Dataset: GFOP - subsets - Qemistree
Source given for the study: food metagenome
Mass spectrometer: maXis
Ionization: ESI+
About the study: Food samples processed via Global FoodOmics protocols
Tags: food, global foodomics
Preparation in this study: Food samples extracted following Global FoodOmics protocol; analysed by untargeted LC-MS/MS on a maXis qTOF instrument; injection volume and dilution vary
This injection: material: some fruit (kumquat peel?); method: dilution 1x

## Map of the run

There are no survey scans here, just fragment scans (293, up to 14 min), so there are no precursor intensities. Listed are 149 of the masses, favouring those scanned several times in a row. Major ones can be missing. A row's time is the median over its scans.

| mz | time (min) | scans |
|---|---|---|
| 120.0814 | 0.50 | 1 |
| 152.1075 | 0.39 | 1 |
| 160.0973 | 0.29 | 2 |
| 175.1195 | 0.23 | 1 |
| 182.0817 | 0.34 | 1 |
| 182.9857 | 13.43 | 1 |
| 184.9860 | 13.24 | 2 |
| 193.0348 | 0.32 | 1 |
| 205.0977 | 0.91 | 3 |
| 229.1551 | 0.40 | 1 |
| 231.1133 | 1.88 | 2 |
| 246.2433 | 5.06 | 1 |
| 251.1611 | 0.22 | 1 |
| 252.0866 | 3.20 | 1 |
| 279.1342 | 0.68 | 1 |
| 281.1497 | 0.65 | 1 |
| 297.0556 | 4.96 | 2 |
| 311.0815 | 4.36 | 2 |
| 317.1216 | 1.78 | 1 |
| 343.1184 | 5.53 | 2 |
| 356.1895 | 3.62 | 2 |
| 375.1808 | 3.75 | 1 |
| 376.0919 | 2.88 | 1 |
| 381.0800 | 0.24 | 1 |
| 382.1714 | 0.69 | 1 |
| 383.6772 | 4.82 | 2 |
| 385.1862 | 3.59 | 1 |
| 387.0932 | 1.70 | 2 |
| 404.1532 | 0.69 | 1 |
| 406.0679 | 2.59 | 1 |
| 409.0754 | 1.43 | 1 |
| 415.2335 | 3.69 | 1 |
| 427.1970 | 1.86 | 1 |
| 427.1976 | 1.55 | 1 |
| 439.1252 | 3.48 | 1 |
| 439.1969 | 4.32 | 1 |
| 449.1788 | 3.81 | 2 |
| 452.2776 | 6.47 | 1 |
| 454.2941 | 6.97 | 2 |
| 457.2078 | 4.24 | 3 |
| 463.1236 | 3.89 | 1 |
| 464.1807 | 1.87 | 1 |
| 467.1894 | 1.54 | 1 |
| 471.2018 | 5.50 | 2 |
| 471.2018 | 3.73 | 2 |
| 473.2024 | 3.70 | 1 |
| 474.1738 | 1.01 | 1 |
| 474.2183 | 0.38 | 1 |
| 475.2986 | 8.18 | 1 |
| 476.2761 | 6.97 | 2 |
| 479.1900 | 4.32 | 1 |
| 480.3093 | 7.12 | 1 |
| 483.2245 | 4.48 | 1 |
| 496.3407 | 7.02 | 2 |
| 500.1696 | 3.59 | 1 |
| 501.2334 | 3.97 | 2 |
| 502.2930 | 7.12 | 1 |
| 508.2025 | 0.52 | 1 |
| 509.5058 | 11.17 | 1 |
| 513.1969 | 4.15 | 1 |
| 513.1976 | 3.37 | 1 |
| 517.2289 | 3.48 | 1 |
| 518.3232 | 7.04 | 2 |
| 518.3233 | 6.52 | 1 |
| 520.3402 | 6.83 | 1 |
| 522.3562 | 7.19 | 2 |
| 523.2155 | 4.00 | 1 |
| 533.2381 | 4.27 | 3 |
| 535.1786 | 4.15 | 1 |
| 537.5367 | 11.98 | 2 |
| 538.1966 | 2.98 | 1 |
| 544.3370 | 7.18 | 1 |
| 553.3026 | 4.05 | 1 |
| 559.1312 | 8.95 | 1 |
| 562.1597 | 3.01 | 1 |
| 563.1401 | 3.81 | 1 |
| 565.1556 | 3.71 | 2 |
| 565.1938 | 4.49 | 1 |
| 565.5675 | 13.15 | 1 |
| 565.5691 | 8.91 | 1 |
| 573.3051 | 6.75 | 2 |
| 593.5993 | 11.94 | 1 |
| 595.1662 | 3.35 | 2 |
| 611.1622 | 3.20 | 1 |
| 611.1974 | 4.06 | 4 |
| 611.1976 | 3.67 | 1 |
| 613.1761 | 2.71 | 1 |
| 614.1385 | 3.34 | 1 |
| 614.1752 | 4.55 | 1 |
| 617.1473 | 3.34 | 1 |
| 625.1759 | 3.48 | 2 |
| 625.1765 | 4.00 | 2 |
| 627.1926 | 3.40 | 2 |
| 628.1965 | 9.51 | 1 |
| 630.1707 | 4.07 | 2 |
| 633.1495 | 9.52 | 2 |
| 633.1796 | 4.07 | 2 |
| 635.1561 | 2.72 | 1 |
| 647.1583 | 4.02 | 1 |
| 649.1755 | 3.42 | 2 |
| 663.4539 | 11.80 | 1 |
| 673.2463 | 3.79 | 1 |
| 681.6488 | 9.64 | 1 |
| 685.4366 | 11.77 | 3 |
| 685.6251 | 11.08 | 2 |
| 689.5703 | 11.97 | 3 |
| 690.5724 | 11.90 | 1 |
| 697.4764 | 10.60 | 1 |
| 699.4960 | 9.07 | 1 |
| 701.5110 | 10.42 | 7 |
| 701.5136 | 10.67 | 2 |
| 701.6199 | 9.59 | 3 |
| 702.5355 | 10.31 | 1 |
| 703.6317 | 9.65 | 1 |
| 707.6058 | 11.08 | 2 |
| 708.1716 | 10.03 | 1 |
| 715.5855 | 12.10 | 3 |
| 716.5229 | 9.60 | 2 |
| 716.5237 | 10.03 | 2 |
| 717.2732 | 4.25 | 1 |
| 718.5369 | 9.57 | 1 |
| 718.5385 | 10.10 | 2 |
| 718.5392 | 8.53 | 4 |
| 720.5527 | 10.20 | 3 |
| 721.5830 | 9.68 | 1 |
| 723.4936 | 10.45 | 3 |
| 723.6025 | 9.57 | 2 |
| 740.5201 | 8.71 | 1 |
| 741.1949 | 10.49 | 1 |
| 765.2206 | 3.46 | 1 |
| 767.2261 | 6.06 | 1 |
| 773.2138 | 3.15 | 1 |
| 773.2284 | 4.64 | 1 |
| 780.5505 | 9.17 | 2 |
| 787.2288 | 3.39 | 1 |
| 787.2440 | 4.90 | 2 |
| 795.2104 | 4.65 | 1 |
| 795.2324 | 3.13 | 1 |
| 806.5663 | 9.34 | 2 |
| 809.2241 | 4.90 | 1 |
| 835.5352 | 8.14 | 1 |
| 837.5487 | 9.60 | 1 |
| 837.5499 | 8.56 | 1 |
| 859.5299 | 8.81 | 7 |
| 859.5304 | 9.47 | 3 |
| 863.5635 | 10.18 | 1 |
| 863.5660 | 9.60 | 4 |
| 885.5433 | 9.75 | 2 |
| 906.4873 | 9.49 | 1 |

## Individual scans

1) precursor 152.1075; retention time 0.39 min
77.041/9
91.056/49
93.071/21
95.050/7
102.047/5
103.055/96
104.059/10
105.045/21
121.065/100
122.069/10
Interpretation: [M+H]+ of N-Methyltyramine (C9H13NO); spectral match. CNCCc1ccc(O)cc1. Belongs to Benzenoids / Benzene and substituted derivatives.
Annotated peaks:
121.065 C8H9O+ (CH5N lost)
103.055 C8H7+
95.050 C6H7O+ from *c1ccc(O)cc1
93.071 C7H9+ (C2H5NO lost)

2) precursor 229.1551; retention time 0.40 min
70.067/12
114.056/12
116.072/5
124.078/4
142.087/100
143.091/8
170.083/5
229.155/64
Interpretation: [M]+ of C11H21N2O3; best candidate, uncertain: Tmap, CC(C(=O)N1CCCC1C(=O)[O-])[N+](C)(C)C. Confidence 0.68.
Annotated peaks:
229.155 C11H21N2O3+ (precursor)
170.083 C8H12NO3+ (C3H9N lost)
142.087 C7H12NO2+ (C4H9NO lost)
116.072 C5H10NO2+ (C6H11NO lost)
114.056 C5H8NO2+ (C6H13NO lost)
Candidates, with the chance of each:
Tmap, CC(C(=O)N1CCCC1C(=O)[O-])[N+](C)(C)C as [M]+: 0.68
C[N+](C)(C)CCC(=O)N1CCCC1C(=O)O as [M]+ (in silico): 0.03
none of these: 0.29

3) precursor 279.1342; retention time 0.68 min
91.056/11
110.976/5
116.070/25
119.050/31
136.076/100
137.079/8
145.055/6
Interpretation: tyrosyl-proline, C14H18N2O4, [M+H]+, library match (level 2). SMILES NC(Cc1ccc(O)cc1)C(=O)N1CCCC1C(=O)O. Compound class: Carboxylic acids and derivatives.
Annotated peaks:
136.076 C8H10NO+ tyrosine immonium
119.050 C8H7O+ (C6H12N2O3 lost)
116.070 C5H10NO2+ from *N1CCCC1C(=O)O

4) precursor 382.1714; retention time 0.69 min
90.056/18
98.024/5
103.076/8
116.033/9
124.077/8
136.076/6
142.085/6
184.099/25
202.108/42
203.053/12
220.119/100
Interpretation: Tentatively CC(C)(COC1OC(CO)C(O)C(O)C1O)C(O)C(=O)NCCC(=O)O or a related isomer (C15H27NO10, [M+H]+). Confidence 0.56. Likely class: Fatty Acyls.
Annotated peaks:
220.119 C9H18NO5+ (C6H10O5 lost)
202.108 C9H16NO4+ (C6H12O6 lost)
136.076 C8H10NO+
124.077 C7H10NO+
103.076 C5H11O2+
98.024 C4H4NO2+
90.056 C3H8NO2+
Candidates for C15H27NO10 [M+H]+, with the chance of each:
CC(C)(COC1OC(CO)C(O)C(O)C1O)C(O)C(=O)NCCC(=O)O: 0.24
none of these: 0.76

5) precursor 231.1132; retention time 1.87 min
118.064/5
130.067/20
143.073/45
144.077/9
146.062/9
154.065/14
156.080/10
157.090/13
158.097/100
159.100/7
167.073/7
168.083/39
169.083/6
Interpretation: Tetrahydroharman-3-carboxylic acid, C13H14N2O2, [M+H]+, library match (level 2). SMILES CC1NC(C(=O)O)Cc2c1[nH]c1ccccc21. (Alkaloids and derivatives > Harmala alkaloids).
Annotated peaks:
158.097 C11H12N+ (C2H3NO2 lost)
157.090 C11H11N+•
154.065 C11H8N+ (C2H7NO2 lost)
146.062 C9H8NO+ (C4H7NO lost)
143.073 C10H9N+•

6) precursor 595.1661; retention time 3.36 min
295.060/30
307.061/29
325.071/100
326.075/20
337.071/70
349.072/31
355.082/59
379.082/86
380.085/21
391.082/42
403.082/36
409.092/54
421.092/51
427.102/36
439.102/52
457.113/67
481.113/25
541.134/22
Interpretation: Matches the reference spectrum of Vicenin 2. Formula C27H30O15, ion [M+H]+, structure C1(O)C(CO)OC(c2c(O)c(C3OC(CO)C(O)C(O)C3O)c(O)c3c(=O)cc(-c4ccc(O)cc4)oc23)C(O)C1O. Ambiguous: 5,7-dihydroxy-3-(4-hydroxyphenyl)-6,8-bis[3,4,5-trihydroxy-6-(hydroxymethyl)oxan-2-yl]chromen-4-one (O=c1c(-c2ccc(O)cc2)coc2c(C3OC(CO)C(O)C(O)C3O)c(O)c(C3OC(CO)C(O)C(O)C3O)c(O)c12) fits too.
Annotated peaks:
541.134 C27H25O12+ (3 H2O lost)
481.113 C25H21O10+
457.113 C23H21O10+ (C4H10O5 lost)
427.102 C22H19O9+ (C5H12O6 lost)
355.082 C19H15O7+
337.071 C19H13O6+
325.071 C18H13O6+
307.061 C18H11O5+
295.060 C17H11O5+

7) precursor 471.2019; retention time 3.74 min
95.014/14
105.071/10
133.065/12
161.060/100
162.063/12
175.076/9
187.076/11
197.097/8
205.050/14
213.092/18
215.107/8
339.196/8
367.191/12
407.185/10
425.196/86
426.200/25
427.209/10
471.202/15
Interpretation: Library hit: Limonin; C26H30O8; [M+H]+; O1CC23C(CC1=O)OC(C)(C)C2CC(=O)C1(C)C3CCC2(C)C(c3ccoc3)OC(=O)C3OC321. Compound class: Prenol lipids.
Annotated peaks:
471.202 C26H31O8+ (precursor)
425.196 C25H29O6+ (CH2O2 lost)
407.185 C25H27O5+ (CH2O2 + H2O lost)
367.191 C23H27O4+ (C3H4O4 lost)
339.196 C22H27O3+ (C4H4O5 lost)
215.107 C14H15O2+
213.092 C14H13O2+
205.050 C11H9O4+
197.097 C14H13O+
187.076 C12H11O2+
175.076 C11H11O2+
161.060 C10H9O2+
133.065 C9H9O+
105.071 C8H9+
95.014 C5H3O2+

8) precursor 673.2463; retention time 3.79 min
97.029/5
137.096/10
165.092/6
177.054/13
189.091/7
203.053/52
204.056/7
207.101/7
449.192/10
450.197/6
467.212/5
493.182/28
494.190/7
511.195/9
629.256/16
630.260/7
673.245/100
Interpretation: Tentatively CC1(C)OC2CC(=O)OCC23C1CC(=O)C1(C)C3CCC(C)(C(OC2OC(CO)C(O)C(O)C2O)c2ccoc2)C12OC2C(=O)O or a related isomer (C32H42O14, [M+Na]+). Confidence 0.53. Likely class: Prenol lipids.
Annotated peaks:
673.245 C32H42NaO14+ (precursor)
629.256 C31H42NaO12+ (CO2 lost)
511.195 C26H32NaO9+ (C6H10O5 lost)
203.053 C6H12NaO6+
177.054 C8H10NaO3+
165.092 C10H13O2+
137.096 C9H13O+
97.029 C5H5O2+

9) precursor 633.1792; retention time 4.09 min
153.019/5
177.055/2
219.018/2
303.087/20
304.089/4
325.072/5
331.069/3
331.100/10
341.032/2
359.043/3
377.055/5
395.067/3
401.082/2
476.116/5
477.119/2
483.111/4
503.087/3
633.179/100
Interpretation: [M+Na]+ of C28H34O15; probably Neohesperidin, COc1ccc(C2CC(=O)c3c(O)cc(OC4OC(CO)C(O)C(O)C4OC4OC(C)C(O)C(O)C4O)cc3O2)cc1O or a near isomer. Confidence 0.88. Likely class: Flavonoids.
Annotated peaks:
633.179 C28H34NaO15+ (precursor)
483.111 C19H24NaO13+ (C9H10O2 lost)
331.100 C12H20NaO9+
325.072 C18H13O6+
303.087 C16H15O6+
177.055 C10H9O3+
153.019 C7H5O4+
Candidates for C28H34O15 [M+Na]+, with the chance of each:
Neohesperidin, COc1ccc(C2CC(=O)c3c(O)cc(OC4OC(CO)C(O)C(O)C4OC4OC(C)C(O)C(O)C4O)cc3O2)cc1O: 0.10
Hesperidin, COc1ccc(C2CC(=O)c3c(O)cc(OC4OC(COC5OC(C)C(O)C(O)C5O)C(O)C(O)C4O)cc3O2)cc1O: 0.06
COc1cc(C2CC(=O)c3c(O)cc(OC4OC(CO)C(O)C(O)C4OC4OC(C)C(O)C(O)C4O)cc3O2)ccc1O: 0.06
COc1ccc(C=CC(=O)c2c(O)cc(OC3OC(CO)C(O)C(O)C3OC3OC(C)C(O)C(O)C3O)cc2O)cc1O: 0.06
Clematin, COc1cc(C2CC(=O)c3c(O)cc(OC4OC(COC5OC(C)C(O)C(O)C5O)C(O)C(O)C4O)cc3O2)ccc1O: 0.04
none of these: 0.68

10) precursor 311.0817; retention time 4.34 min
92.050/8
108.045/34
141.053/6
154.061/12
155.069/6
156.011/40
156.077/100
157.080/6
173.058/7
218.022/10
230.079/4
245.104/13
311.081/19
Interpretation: Likely Sulfadimethoxine, COc1cc(NS(=O)(=O)c2ccc(N)cc2)nc(OC)n1 (C12H14N4O4S, [M+H]+). Confidence 0.79.
Annotated peaks:
311.081 C12H15N4O4S+ (precursor)
245.104 C12H13N4O2+ (H2O2S lost)
156.077 C6H10N3O2+ from *Nc1cc(OC)nc(OC)n1
156.011 C6H6NO2S+ from *S(=O)(=O)c1ccc(N)cc1
154.061 C6H8N3O2+ from *Nc1cc(OC)nc(OC)n1
108.045 C6H6NO+
92.050 C6H6N+ from *c1ccc(N)cc1
Candidates for C12H14N4O4S [M+H]+, with the chance of each:
Sulfadimethoxine, COc1cc(NS(=O)(=O)c2ccc(N)cc2)nc(OC)n1: 0.79
sulphamoprine, COc1cc(OC)nc(NS(=O)(=O)c2ccc(N)cc2)n1: 0.09
Sulfadoxine, COc1ncnc(NS(=O)(=O)c2ccc(N)cc2)c1OC: 0.05
none of these: 0.07

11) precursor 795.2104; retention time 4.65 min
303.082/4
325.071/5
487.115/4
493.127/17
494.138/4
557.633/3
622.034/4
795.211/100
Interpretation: Tentatively COc1ccc(C2CC(=O)c3c(O)cc(OC4OC(COC5OC(C)C(O)C(O)C5O)C(O)C(OC(=O)C=Cc5ccc(O)c(O)c5)C4O)cc3O2)cc1O or a related isomer (C37H40O18, [M+Na]+). Another ion of the same compound would help confirm this. Confidence 0.50.
Annotated peaks:
795.211 C37H40NaO18+ (precursor)
493.127 C28H22NaO7+

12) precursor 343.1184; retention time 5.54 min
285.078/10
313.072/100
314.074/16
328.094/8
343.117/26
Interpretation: C19H18O6, seen as [M+H]+. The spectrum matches 6-Demethoxytangeretin, COc1ccc(-c2cc(=O)c3c(OC)cc(OC)c(OC)c3o2)cc1 (MSI level 2). Belongs to Phenylpropanoids and polyketides > Flavonoids.
Annotated peaks:
343.117 C19H19O6+ (precursor)
313.072 C17H13O6+ (C2H6 lost)

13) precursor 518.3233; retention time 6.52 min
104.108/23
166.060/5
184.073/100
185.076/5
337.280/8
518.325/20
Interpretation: Lipid: LPC 18:3 (C26H48NO7P, [M+H]+). The chain is known only by its carbons and double bonds.
Annotated peaks:
518.325 C26H49NO7P+ (precursor)
184.073 C5H15NO4P+
104.108 C5H14NO+

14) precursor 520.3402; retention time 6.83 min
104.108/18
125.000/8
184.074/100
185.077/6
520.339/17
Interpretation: [M+H]+ of LPC 18:2, C26H50NO7P (rule-based lipid annotation).
Annotated peaks:
520.339 C26H51NO7P+ (precursor)
184.074 C5H15NO4P+
125.000 C2H6O4P+
104.108 C5H14NO+

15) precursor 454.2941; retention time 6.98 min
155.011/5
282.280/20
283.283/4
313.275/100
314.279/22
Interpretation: lysophosphatidylethanolamine; LPE 16:0; C21H44NO7P; [M+H]+.
Annotated peaks:
313.275 C19H37O3+ (C2H8NO4P lost)
282.280 C18H36NO+ (C3H9O6P lost)
155.011 C3H8O5P+

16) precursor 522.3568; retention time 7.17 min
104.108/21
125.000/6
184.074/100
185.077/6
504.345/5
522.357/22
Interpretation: LPC 18:1, C26H52NO7P, [M+H]+; lysophosphatidylcholine by its class-specific fragments. Double-bond position and branching are not determined.
Annotated peaks:
522.357 C26H53NO7P+ (precursor)
504.345 C26H51NO6P+ (H2O lost)
184.074 C5H15NO4P+
125.000 C2H6O4P+
104.108 C5H14NO+

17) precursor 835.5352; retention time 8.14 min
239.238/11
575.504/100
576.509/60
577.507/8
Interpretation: Probably PI 34:2, C43H79O13P, as [M+H]+. Another ion of the same compound would help confirm this. Confidence 0.84.
Annotated peaks:
575.504 C37H67O4+
239.238 C16H31O+

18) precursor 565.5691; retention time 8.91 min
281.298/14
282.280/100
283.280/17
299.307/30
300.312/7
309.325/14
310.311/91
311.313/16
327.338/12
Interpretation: Tentatively N-[2-(hexadecanoylamino)ethyl]octadecanamide, CCCCCCCCCCCCCCCCCC(=O)NCCNC(=O)CCCCCCCCCCCCCCC or a related isomer (C36H72N2O2, [M+H]+). Confidence 0.52. Likely class: Fatty Acyls.
Annotated peaks:
327.338 C20H43N2O+
310.311 C20H40NO+
299.307 C18H39N2O+
282.280 C18H36NO+
Candidates for C36H72N2O2 [M+H]+, with the chance of each:
N-[2-(hexadecanoylamino)ethyl]octadecanamide, CCCCCCCCCCCCCCCCCC(=O)NCCNC(=O)CCCCCCCCCCCCCCC: 0.43
none of these: 0.57

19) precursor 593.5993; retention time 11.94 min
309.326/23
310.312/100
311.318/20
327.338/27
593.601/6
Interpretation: [M+H]+ of C38H76N2O2; probably CCCCCCCCCCCCCCCCCC(=O)NCCNC(=O)CCCCCCCCCCCCCCCCC or a near isomer. Confidence 0.75. Likely class: Fatty Acyls.
Annotated peaks:
593.601 C38H77N2O2+ (precursor)
327.338 C20H43N2O+
310.312 C20H40NO+
309.326 C20H41N2+

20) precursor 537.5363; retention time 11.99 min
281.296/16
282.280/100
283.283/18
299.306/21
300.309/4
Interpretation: Tentatively N-[2-(hexadecanoylamino)ethyl]hexadecanamide, CCCCCCCCCCCCCCCC(=O)NCCNC(=O)CCCCCCCCCCCCCCC or a related isomer (C34H68N2O2, [M+H]+). Confidence 0.68.
Annotated peaks:
299.306 C18H39N2O+
282.280 C18H36NO+
281.296 C18H37N2+

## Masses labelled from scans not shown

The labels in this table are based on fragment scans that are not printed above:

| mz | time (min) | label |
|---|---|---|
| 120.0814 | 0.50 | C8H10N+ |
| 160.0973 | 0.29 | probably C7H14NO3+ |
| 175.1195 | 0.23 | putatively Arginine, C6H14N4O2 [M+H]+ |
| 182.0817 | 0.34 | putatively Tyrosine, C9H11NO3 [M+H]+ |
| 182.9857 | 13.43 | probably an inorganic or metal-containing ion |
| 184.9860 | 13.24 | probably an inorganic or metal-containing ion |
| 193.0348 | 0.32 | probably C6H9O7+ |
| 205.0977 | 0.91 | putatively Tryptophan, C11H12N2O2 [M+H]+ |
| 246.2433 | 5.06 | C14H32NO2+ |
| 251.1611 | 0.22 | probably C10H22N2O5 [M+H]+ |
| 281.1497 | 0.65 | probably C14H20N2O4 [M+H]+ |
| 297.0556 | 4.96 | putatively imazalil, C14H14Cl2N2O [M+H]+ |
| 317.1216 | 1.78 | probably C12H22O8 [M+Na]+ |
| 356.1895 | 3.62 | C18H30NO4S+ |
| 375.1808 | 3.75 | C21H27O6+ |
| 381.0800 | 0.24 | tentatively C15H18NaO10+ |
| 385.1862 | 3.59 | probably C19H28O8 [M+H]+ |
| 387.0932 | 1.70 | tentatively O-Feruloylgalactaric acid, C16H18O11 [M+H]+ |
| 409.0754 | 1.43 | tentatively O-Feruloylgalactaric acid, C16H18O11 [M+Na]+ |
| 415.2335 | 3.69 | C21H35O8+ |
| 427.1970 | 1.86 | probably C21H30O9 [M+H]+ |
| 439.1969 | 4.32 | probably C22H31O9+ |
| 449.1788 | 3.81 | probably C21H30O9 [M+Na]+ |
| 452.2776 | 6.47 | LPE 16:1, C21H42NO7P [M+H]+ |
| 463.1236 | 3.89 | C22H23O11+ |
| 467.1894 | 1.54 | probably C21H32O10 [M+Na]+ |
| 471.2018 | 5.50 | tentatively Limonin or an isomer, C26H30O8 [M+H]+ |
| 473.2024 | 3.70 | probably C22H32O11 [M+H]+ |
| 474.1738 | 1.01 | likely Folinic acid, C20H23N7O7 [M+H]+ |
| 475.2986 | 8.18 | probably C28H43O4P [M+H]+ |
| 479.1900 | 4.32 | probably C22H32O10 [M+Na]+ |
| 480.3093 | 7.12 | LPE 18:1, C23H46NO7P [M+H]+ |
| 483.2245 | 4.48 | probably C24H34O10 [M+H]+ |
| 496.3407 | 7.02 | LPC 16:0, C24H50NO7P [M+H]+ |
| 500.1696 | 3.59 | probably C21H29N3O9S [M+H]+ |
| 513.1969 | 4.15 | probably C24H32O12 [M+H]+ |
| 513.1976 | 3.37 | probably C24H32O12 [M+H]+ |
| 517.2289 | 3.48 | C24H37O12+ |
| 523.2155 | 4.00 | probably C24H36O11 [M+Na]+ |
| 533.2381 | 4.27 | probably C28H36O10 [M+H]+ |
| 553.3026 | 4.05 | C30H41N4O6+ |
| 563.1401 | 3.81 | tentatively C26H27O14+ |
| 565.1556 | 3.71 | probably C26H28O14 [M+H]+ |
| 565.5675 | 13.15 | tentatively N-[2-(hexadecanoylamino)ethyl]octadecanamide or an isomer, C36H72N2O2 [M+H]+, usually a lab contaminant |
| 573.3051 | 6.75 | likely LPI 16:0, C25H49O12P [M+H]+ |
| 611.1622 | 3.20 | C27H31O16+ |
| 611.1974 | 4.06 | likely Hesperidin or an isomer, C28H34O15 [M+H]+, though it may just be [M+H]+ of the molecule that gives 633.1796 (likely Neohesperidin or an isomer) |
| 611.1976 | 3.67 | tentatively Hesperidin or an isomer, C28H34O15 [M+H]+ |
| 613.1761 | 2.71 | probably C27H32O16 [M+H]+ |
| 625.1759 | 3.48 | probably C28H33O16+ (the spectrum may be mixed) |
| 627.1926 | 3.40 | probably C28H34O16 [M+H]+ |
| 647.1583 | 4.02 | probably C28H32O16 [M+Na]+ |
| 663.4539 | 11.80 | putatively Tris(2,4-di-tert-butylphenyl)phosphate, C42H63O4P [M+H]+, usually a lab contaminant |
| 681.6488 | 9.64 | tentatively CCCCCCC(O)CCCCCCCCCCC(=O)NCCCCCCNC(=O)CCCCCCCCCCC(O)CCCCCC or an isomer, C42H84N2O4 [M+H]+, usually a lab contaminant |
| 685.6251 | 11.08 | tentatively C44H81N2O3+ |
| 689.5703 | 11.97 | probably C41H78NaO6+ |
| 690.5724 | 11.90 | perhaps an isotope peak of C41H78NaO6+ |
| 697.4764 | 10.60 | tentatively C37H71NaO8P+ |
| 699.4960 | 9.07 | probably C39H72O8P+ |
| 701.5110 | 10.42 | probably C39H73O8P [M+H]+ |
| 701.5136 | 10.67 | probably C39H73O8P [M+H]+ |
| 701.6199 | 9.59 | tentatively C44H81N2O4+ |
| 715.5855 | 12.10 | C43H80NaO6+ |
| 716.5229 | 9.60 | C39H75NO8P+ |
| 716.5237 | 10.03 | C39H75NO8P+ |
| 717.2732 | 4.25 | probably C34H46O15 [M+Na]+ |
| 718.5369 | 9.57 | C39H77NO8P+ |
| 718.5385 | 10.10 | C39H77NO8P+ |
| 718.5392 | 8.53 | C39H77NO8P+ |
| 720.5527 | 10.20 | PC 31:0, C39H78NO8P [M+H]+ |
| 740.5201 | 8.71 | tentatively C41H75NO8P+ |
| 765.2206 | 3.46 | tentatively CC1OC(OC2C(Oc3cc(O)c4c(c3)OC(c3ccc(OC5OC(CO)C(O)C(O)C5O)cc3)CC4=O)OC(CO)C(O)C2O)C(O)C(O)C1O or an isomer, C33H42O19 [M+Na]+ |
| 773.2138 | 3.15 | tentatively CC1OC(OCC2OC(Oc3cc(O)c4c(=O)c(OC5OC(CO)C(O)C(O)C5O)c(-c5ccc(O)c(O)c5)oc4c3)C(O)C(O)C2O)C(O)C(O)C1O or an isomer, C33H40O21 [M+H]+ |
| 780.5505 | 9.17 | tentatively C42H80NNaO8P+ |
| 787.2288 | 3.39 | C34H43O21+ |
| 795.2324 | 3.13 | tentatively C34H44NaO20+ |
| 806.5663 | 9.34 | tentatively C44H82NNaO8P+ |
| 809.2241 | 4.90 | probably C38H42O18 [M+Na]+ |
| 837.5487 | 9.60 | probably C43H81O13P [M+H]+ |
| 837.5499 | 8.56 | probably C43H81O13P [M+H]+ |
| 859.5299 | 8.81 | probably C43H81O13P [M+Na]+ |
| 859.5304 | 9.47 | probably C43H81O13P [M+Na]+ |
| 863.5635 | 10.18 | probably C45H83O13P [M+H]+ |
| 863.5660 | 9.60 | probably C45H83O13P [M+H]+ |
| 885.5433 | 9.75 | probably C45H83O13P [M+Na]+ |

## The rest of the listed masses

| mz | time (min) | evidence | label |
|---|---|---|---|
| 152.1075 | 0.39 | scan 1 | putatively N-Methyltyramine, C9H13NO [M+H]+ |
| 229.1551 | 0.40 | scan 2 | tentatively Tmap, C11H21N2O3 [M]+ |
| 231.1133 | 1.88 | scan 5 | putatively Tetrahydroharman-3-carboxylic acid, C13H14N2O2 [M+H]+ |
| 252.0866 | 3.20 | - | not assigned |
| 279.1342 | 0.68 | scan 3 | putatively tyrosyl-proline, C14H18N2O4 [M+H]+ |
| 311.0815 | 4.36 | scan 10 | likely Sulfadimethoxine, C12H14N4O4S [M+H]+, often an added standard |
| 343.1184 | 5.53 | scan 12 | putatively 6-Demethoxytangeretin, C19H18O6 [M+H]+ |
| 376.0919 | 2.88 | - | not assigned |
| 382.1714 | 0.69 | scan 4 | tentatively CC(C)(COC1OC(CO)C(O)C(O)C1O)C(O)C(=O)NCCC(=O)O or an isomer, C15H27NO10 [M+H]+ |
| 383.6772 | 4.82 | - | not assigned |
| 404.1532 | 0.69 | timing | probably [M+Na]+ of the molecule that gives 382.1714 (C15H27NO10) |
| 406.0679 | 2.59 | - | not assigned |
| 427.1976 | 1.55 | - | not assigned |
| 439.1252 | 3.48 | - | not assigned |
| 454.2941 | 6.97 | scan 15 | LPE 16:0, C21H44NO7P [M+H]+ |
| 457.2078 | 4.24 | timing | probably [M+H]+ of the molecule that gives 479.1900 (C22H32O10) |
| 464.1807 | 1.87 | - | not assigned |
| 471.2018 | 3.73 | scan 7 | putatively Limonin, C26H30O8 [M+H]+ |
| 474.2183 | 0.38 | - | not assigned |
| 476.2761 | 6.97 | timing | probably [M+Na]+ of the molecule that gives 454.2941 (LPE 16:0) |
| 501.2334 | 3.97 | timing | probably [M+H]+ of the molecule that gives 523.2155 (C24H36O11) |
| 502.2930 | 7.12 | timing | probably [M+Na]+ of the molecule that gives 480.3093 (LPE 18:1) |
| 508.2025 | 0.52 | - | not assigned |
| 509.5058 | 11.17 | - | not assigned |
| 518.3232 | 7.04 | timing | probably [M+Na]+ of the molecule that gives 496.3407 (LPC 16:0) |
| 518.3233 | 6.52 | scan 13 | LPC 18:3, C26H48NO7P [M+H]+ |
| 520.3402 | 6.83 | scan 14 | LPC 18:2, C26H50NO7P [M+H]+ |
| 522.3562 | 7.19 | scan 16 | LPC 18:1, C26H52NO7P [M+H]+ |
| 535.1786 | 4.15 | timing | probably [M+Na]+ of the molecule that gives 513.1969 (C24H32O12) |
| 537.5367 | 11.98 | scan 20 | tentatively N-[2-(hexadecanoylamino)ethyl]hexadecanamide or an isomer, C34H68N2O2 [M+H]+, usually a lab contaminant |
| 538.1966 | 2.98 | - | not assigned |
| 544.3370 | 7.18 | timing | probably [M+Na]+ of the molecule that gives 522.3562 (LPC 18:1) |
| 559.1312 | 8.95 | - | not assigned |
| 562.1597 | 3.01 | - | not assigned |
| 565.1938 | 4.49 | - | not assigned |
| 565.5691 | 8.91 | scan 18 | tentatively N-[2-(hexadecanoylamino)ethyl]octadecanamide or an isomer, C36H72N2O2 [M+H]+, usually a lab contaminant |
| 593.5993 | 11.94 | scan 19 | likely CCCCCCCCCCCCCCCCCC(=O)NCCNC(=O)CCCCCCCCCCCCCCCCC or an isomer, C38H76N2O2 [M+H]+, usually a lab contaminant |
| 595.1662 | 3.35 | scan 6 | putatively Vicenin 2 or an isomer, C27H30O15 [M+H]+ |
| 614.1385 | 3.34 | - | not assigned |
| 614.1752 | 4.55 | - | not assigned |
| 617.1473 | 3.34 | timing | probably [M+Na]+ of the molecule that gives 595.1662 (putatively Vicenin 2 or an isomer) |
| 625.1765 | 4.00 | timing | probably [M+H]+ of the molecule that gives 647.1583 (C28H32O16) |
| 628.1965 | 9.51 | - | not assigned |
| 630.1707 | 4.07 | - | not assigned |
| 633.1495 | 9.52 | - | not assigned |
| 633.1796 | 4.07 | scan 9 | likely Neohesperidin or an isomer, C28H34O15 [M+Na]+ |
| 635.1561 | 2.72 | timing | probably [M+Na]+ of the molecule that gives 613.1761 (C27H32O16) |
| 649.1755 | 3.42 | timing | probably [M+Na]+ of the molecule that gives 627.1926 (C28H34O16) |
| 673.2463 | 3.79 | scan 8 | tentatively CC1(C)OC2CC(=O)OCC23C1CC(=O)C1(C)C3CCC(C)(C(OC2OC(CO)C(O)C(O)C2O)c2ccoc2)C12OC2C(=O)O or an isomer, C32H42O14 [M+Na]+ |
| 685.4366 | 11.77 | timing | probably [M+Na]+ of the molecule that gives 663.4539 (putatively Tris(2,4-di-tert-butylphenyl)phosphate), usually a lab contaminant |
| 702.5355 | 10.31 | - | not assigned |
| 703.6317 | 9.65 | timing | probably [M+Na]+ of the molecule that gives 681.6488 (C42H84N2O4), usually a lab contaminant |
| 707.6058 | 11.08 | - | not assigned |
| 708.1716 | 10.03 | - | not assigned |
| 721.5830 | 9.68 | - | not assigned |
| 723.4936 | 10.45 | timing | probably [M+Na]+ of the molecule that gives 701.5110 (C39H73O8P) |
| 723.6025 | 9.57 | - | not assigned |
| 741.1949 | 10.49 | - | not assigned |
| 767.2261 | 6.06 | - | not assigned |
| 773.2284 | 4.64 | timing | probably [M+H]+ of the molecule that gives 795.2104 (C37H40O18) |
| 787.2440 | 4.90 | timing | probably [M+H]+ of the molecule that gives 809.2241 (C38H42O18) |
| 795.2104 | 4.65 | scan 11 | tentatively COc1ccc(C2CC(=O)c3c(O)cc(OC4OC(COC5OC(C)C(O)C(O)C5O)C(O)C(OC(=O)C=Cc5ccc(O)c(O)c5)C4O)cc3O2)cc1O or an isomer, C37H40O18 [M+Na]+ |
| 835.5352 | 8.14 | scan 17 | likely PI 34:2, C43H79O13P [M+H]+ |
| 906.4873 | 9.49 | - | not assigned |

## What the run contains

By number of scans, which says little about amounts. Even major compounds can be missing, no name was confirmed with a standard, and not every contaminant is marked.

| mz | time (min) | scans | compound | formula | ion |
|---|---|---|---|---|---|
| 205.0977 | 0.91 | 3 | putatively Tryptophan | C11H12N2O2 | [M+H]+ |
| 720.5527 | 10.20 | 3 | PC 31:0 | C39H78NO8P | [M+H]+ |
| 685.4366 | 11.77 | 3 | putatively Tris(2,4-di-tert-butylphenyl)phosphate, usually a lab contaminant | C42H63O4P | probably [M+Na]+ |
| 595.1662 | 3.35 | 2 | putatively Vicenin 2 or an isomer | C27H30O15 | [M+H]+ |
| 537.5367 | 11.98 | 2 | tentatively N-[2-(hexadecanoylamino)ethyl]hexadecanamide or an isomer, usually a lab contaminant | C34H68N2O2 | [M+H]+ |
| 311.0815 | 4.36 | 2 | likely Sulfadimethoxine, often an added standard | C12H14N4O4S | [M+H]+ |
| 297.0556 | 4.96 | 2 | putatively imazalil | C14H14Cl2N2O | [M+H]+ |
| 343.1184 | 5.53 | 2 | putatively 6-Demethoxytangeretin | C19H18O6 | [M+H]+ |
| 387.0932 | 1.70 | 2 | tentatively O-Feruloylgalactaric acid | C16H18O11 | [M+H]+ |
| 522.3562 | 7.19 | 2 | LPC 18:1 | C26H52NO7P | [M+H]+ |
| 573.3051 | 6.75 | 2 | likely LPI 16:0 | C25H49O12P | [M+H]+ |
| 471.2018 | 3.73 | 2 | putatively Limonin | C26H30O8 | [M+H]+ |
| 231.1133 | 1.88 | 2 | putatively Tetrahydroharman-3-carboxylic acid | C13H14N2O2 | [M+H]+ |
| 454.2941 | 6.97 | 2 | LPE 16:0 | C21H44NO7P | [M+H]+ |
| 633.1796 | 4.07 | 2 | likely Neohesperidin or an isomer | C28H34O15 | [M+Na]+ |
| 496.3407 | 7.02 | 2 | LPC 16:0 | C24H50NO7P | [M+H]+ |
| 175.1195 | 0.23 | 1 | putatively Arginine | C6H14N4O2 | [M+H]+ |
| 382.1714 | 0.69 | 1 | tentatively CC(C)(COC1OC(CO)C(O)C(O)C1O)C(O)C(=O)NCCC(=O)O or an isomer | C15H27NO10 | [M+H]+ |
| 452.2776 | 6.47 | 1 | LPE 16:1 | C21H42NO7P | [M+H]+ |
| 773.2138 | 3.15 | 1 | tentatively CC1OC(OCC2OC(Oc3cc(O)c4c(=O)c(OC5OC(CO)C(O)C(O)C5O)c(-c5ccc(O)c(O)c5)oc4c3)C(O)C(O)C2O)C(O)C(O)C1O or an isomer | C33H40O21 | [M+H]+ |
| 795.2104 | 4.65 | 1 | tentatively COc1ccc(C2CC(=O)c3c(O)cc(OC4OC(COC5OC(C)C(O)C(O)C5O)C(O)C(OC(=O)C=Cc5ccc(O)c(O)c5)C4O)cc3O2)cc1O or an isomer | C37H40O18 | [M+Na]+ |
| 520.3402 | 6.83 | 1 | LPC 18:2 | C26H50NO7P | [M+H]+ |
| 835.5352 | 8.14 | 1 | likely PI 34:2 | C43H79O13P | [M+H]+ |
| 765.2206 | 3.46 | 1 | tentatively CC1OC(OC2C(Oc3cc(O)c4c(c3)OC(c3ccc(OC5OC(CO)C(O)C(O)C5O)cc3)CC4=O)OC(CO)C(O)C2O)C(O)C(O)C1O or an isomer | C33H42O19 | [M+Na]+ |
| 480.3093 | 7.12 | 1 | LPE 18:1 | C23H46NO7P | [M+H]+ |
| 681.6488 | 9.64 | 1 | tentatively CCCCCCC(O)CCCCCCCCCCC(=O)NCCCCCCNC(=O)CCCCCCCCCCC(O)CCCCCC or an isomer, usually a lab contaminant | C42H84N2O4 | [M+H]+ |
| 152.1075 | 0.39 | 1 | putatively N-Methyltyramine | C9H13NO | [M+H]+ |
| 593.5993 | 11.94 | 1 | likely CCCCCCCCCCCCCCCCCC(=O)NCCNC(=O)CCCCCCCCCCCCCCCCC or an isomer, usually a lab contaminant | C38H76N2O2 | [M+H]+ |
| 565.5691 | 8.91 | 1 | tentatively N-[2-(hexadecanoylamino)ethyl]octadecanamide or an isomer, usually a lab contaminant | C36H72N2O2 | [M+H]+ |
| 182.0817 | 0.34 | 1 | putatively Tyrosine | C9H11NO3 | [M+H]+ |
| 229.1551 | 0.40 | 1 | tentatively Tmap | C11H21N2O3 | [M]+ |
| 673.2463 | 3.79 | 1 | tentatively CC1(C)OC2CC(=O)OCC23C1CC(=O)C1(C)C3CCC(C)(C(OC2OC(CO)C(O)C(O)C2O)c2ccoc2)C12OC2C(=O)O or an isomer | C32H42O14 | [M+Na]+ |
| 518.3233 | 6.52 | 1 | LPC 18:3 | C26H48NO7P | [M+H]+ |
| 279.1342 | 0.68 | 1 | putatively tyrosyl-proline | C14H18N2O4 | [M+H]+ |
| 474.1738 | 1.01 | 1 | likely Folinic acid | C20H23N7O7 | [M+H]+ |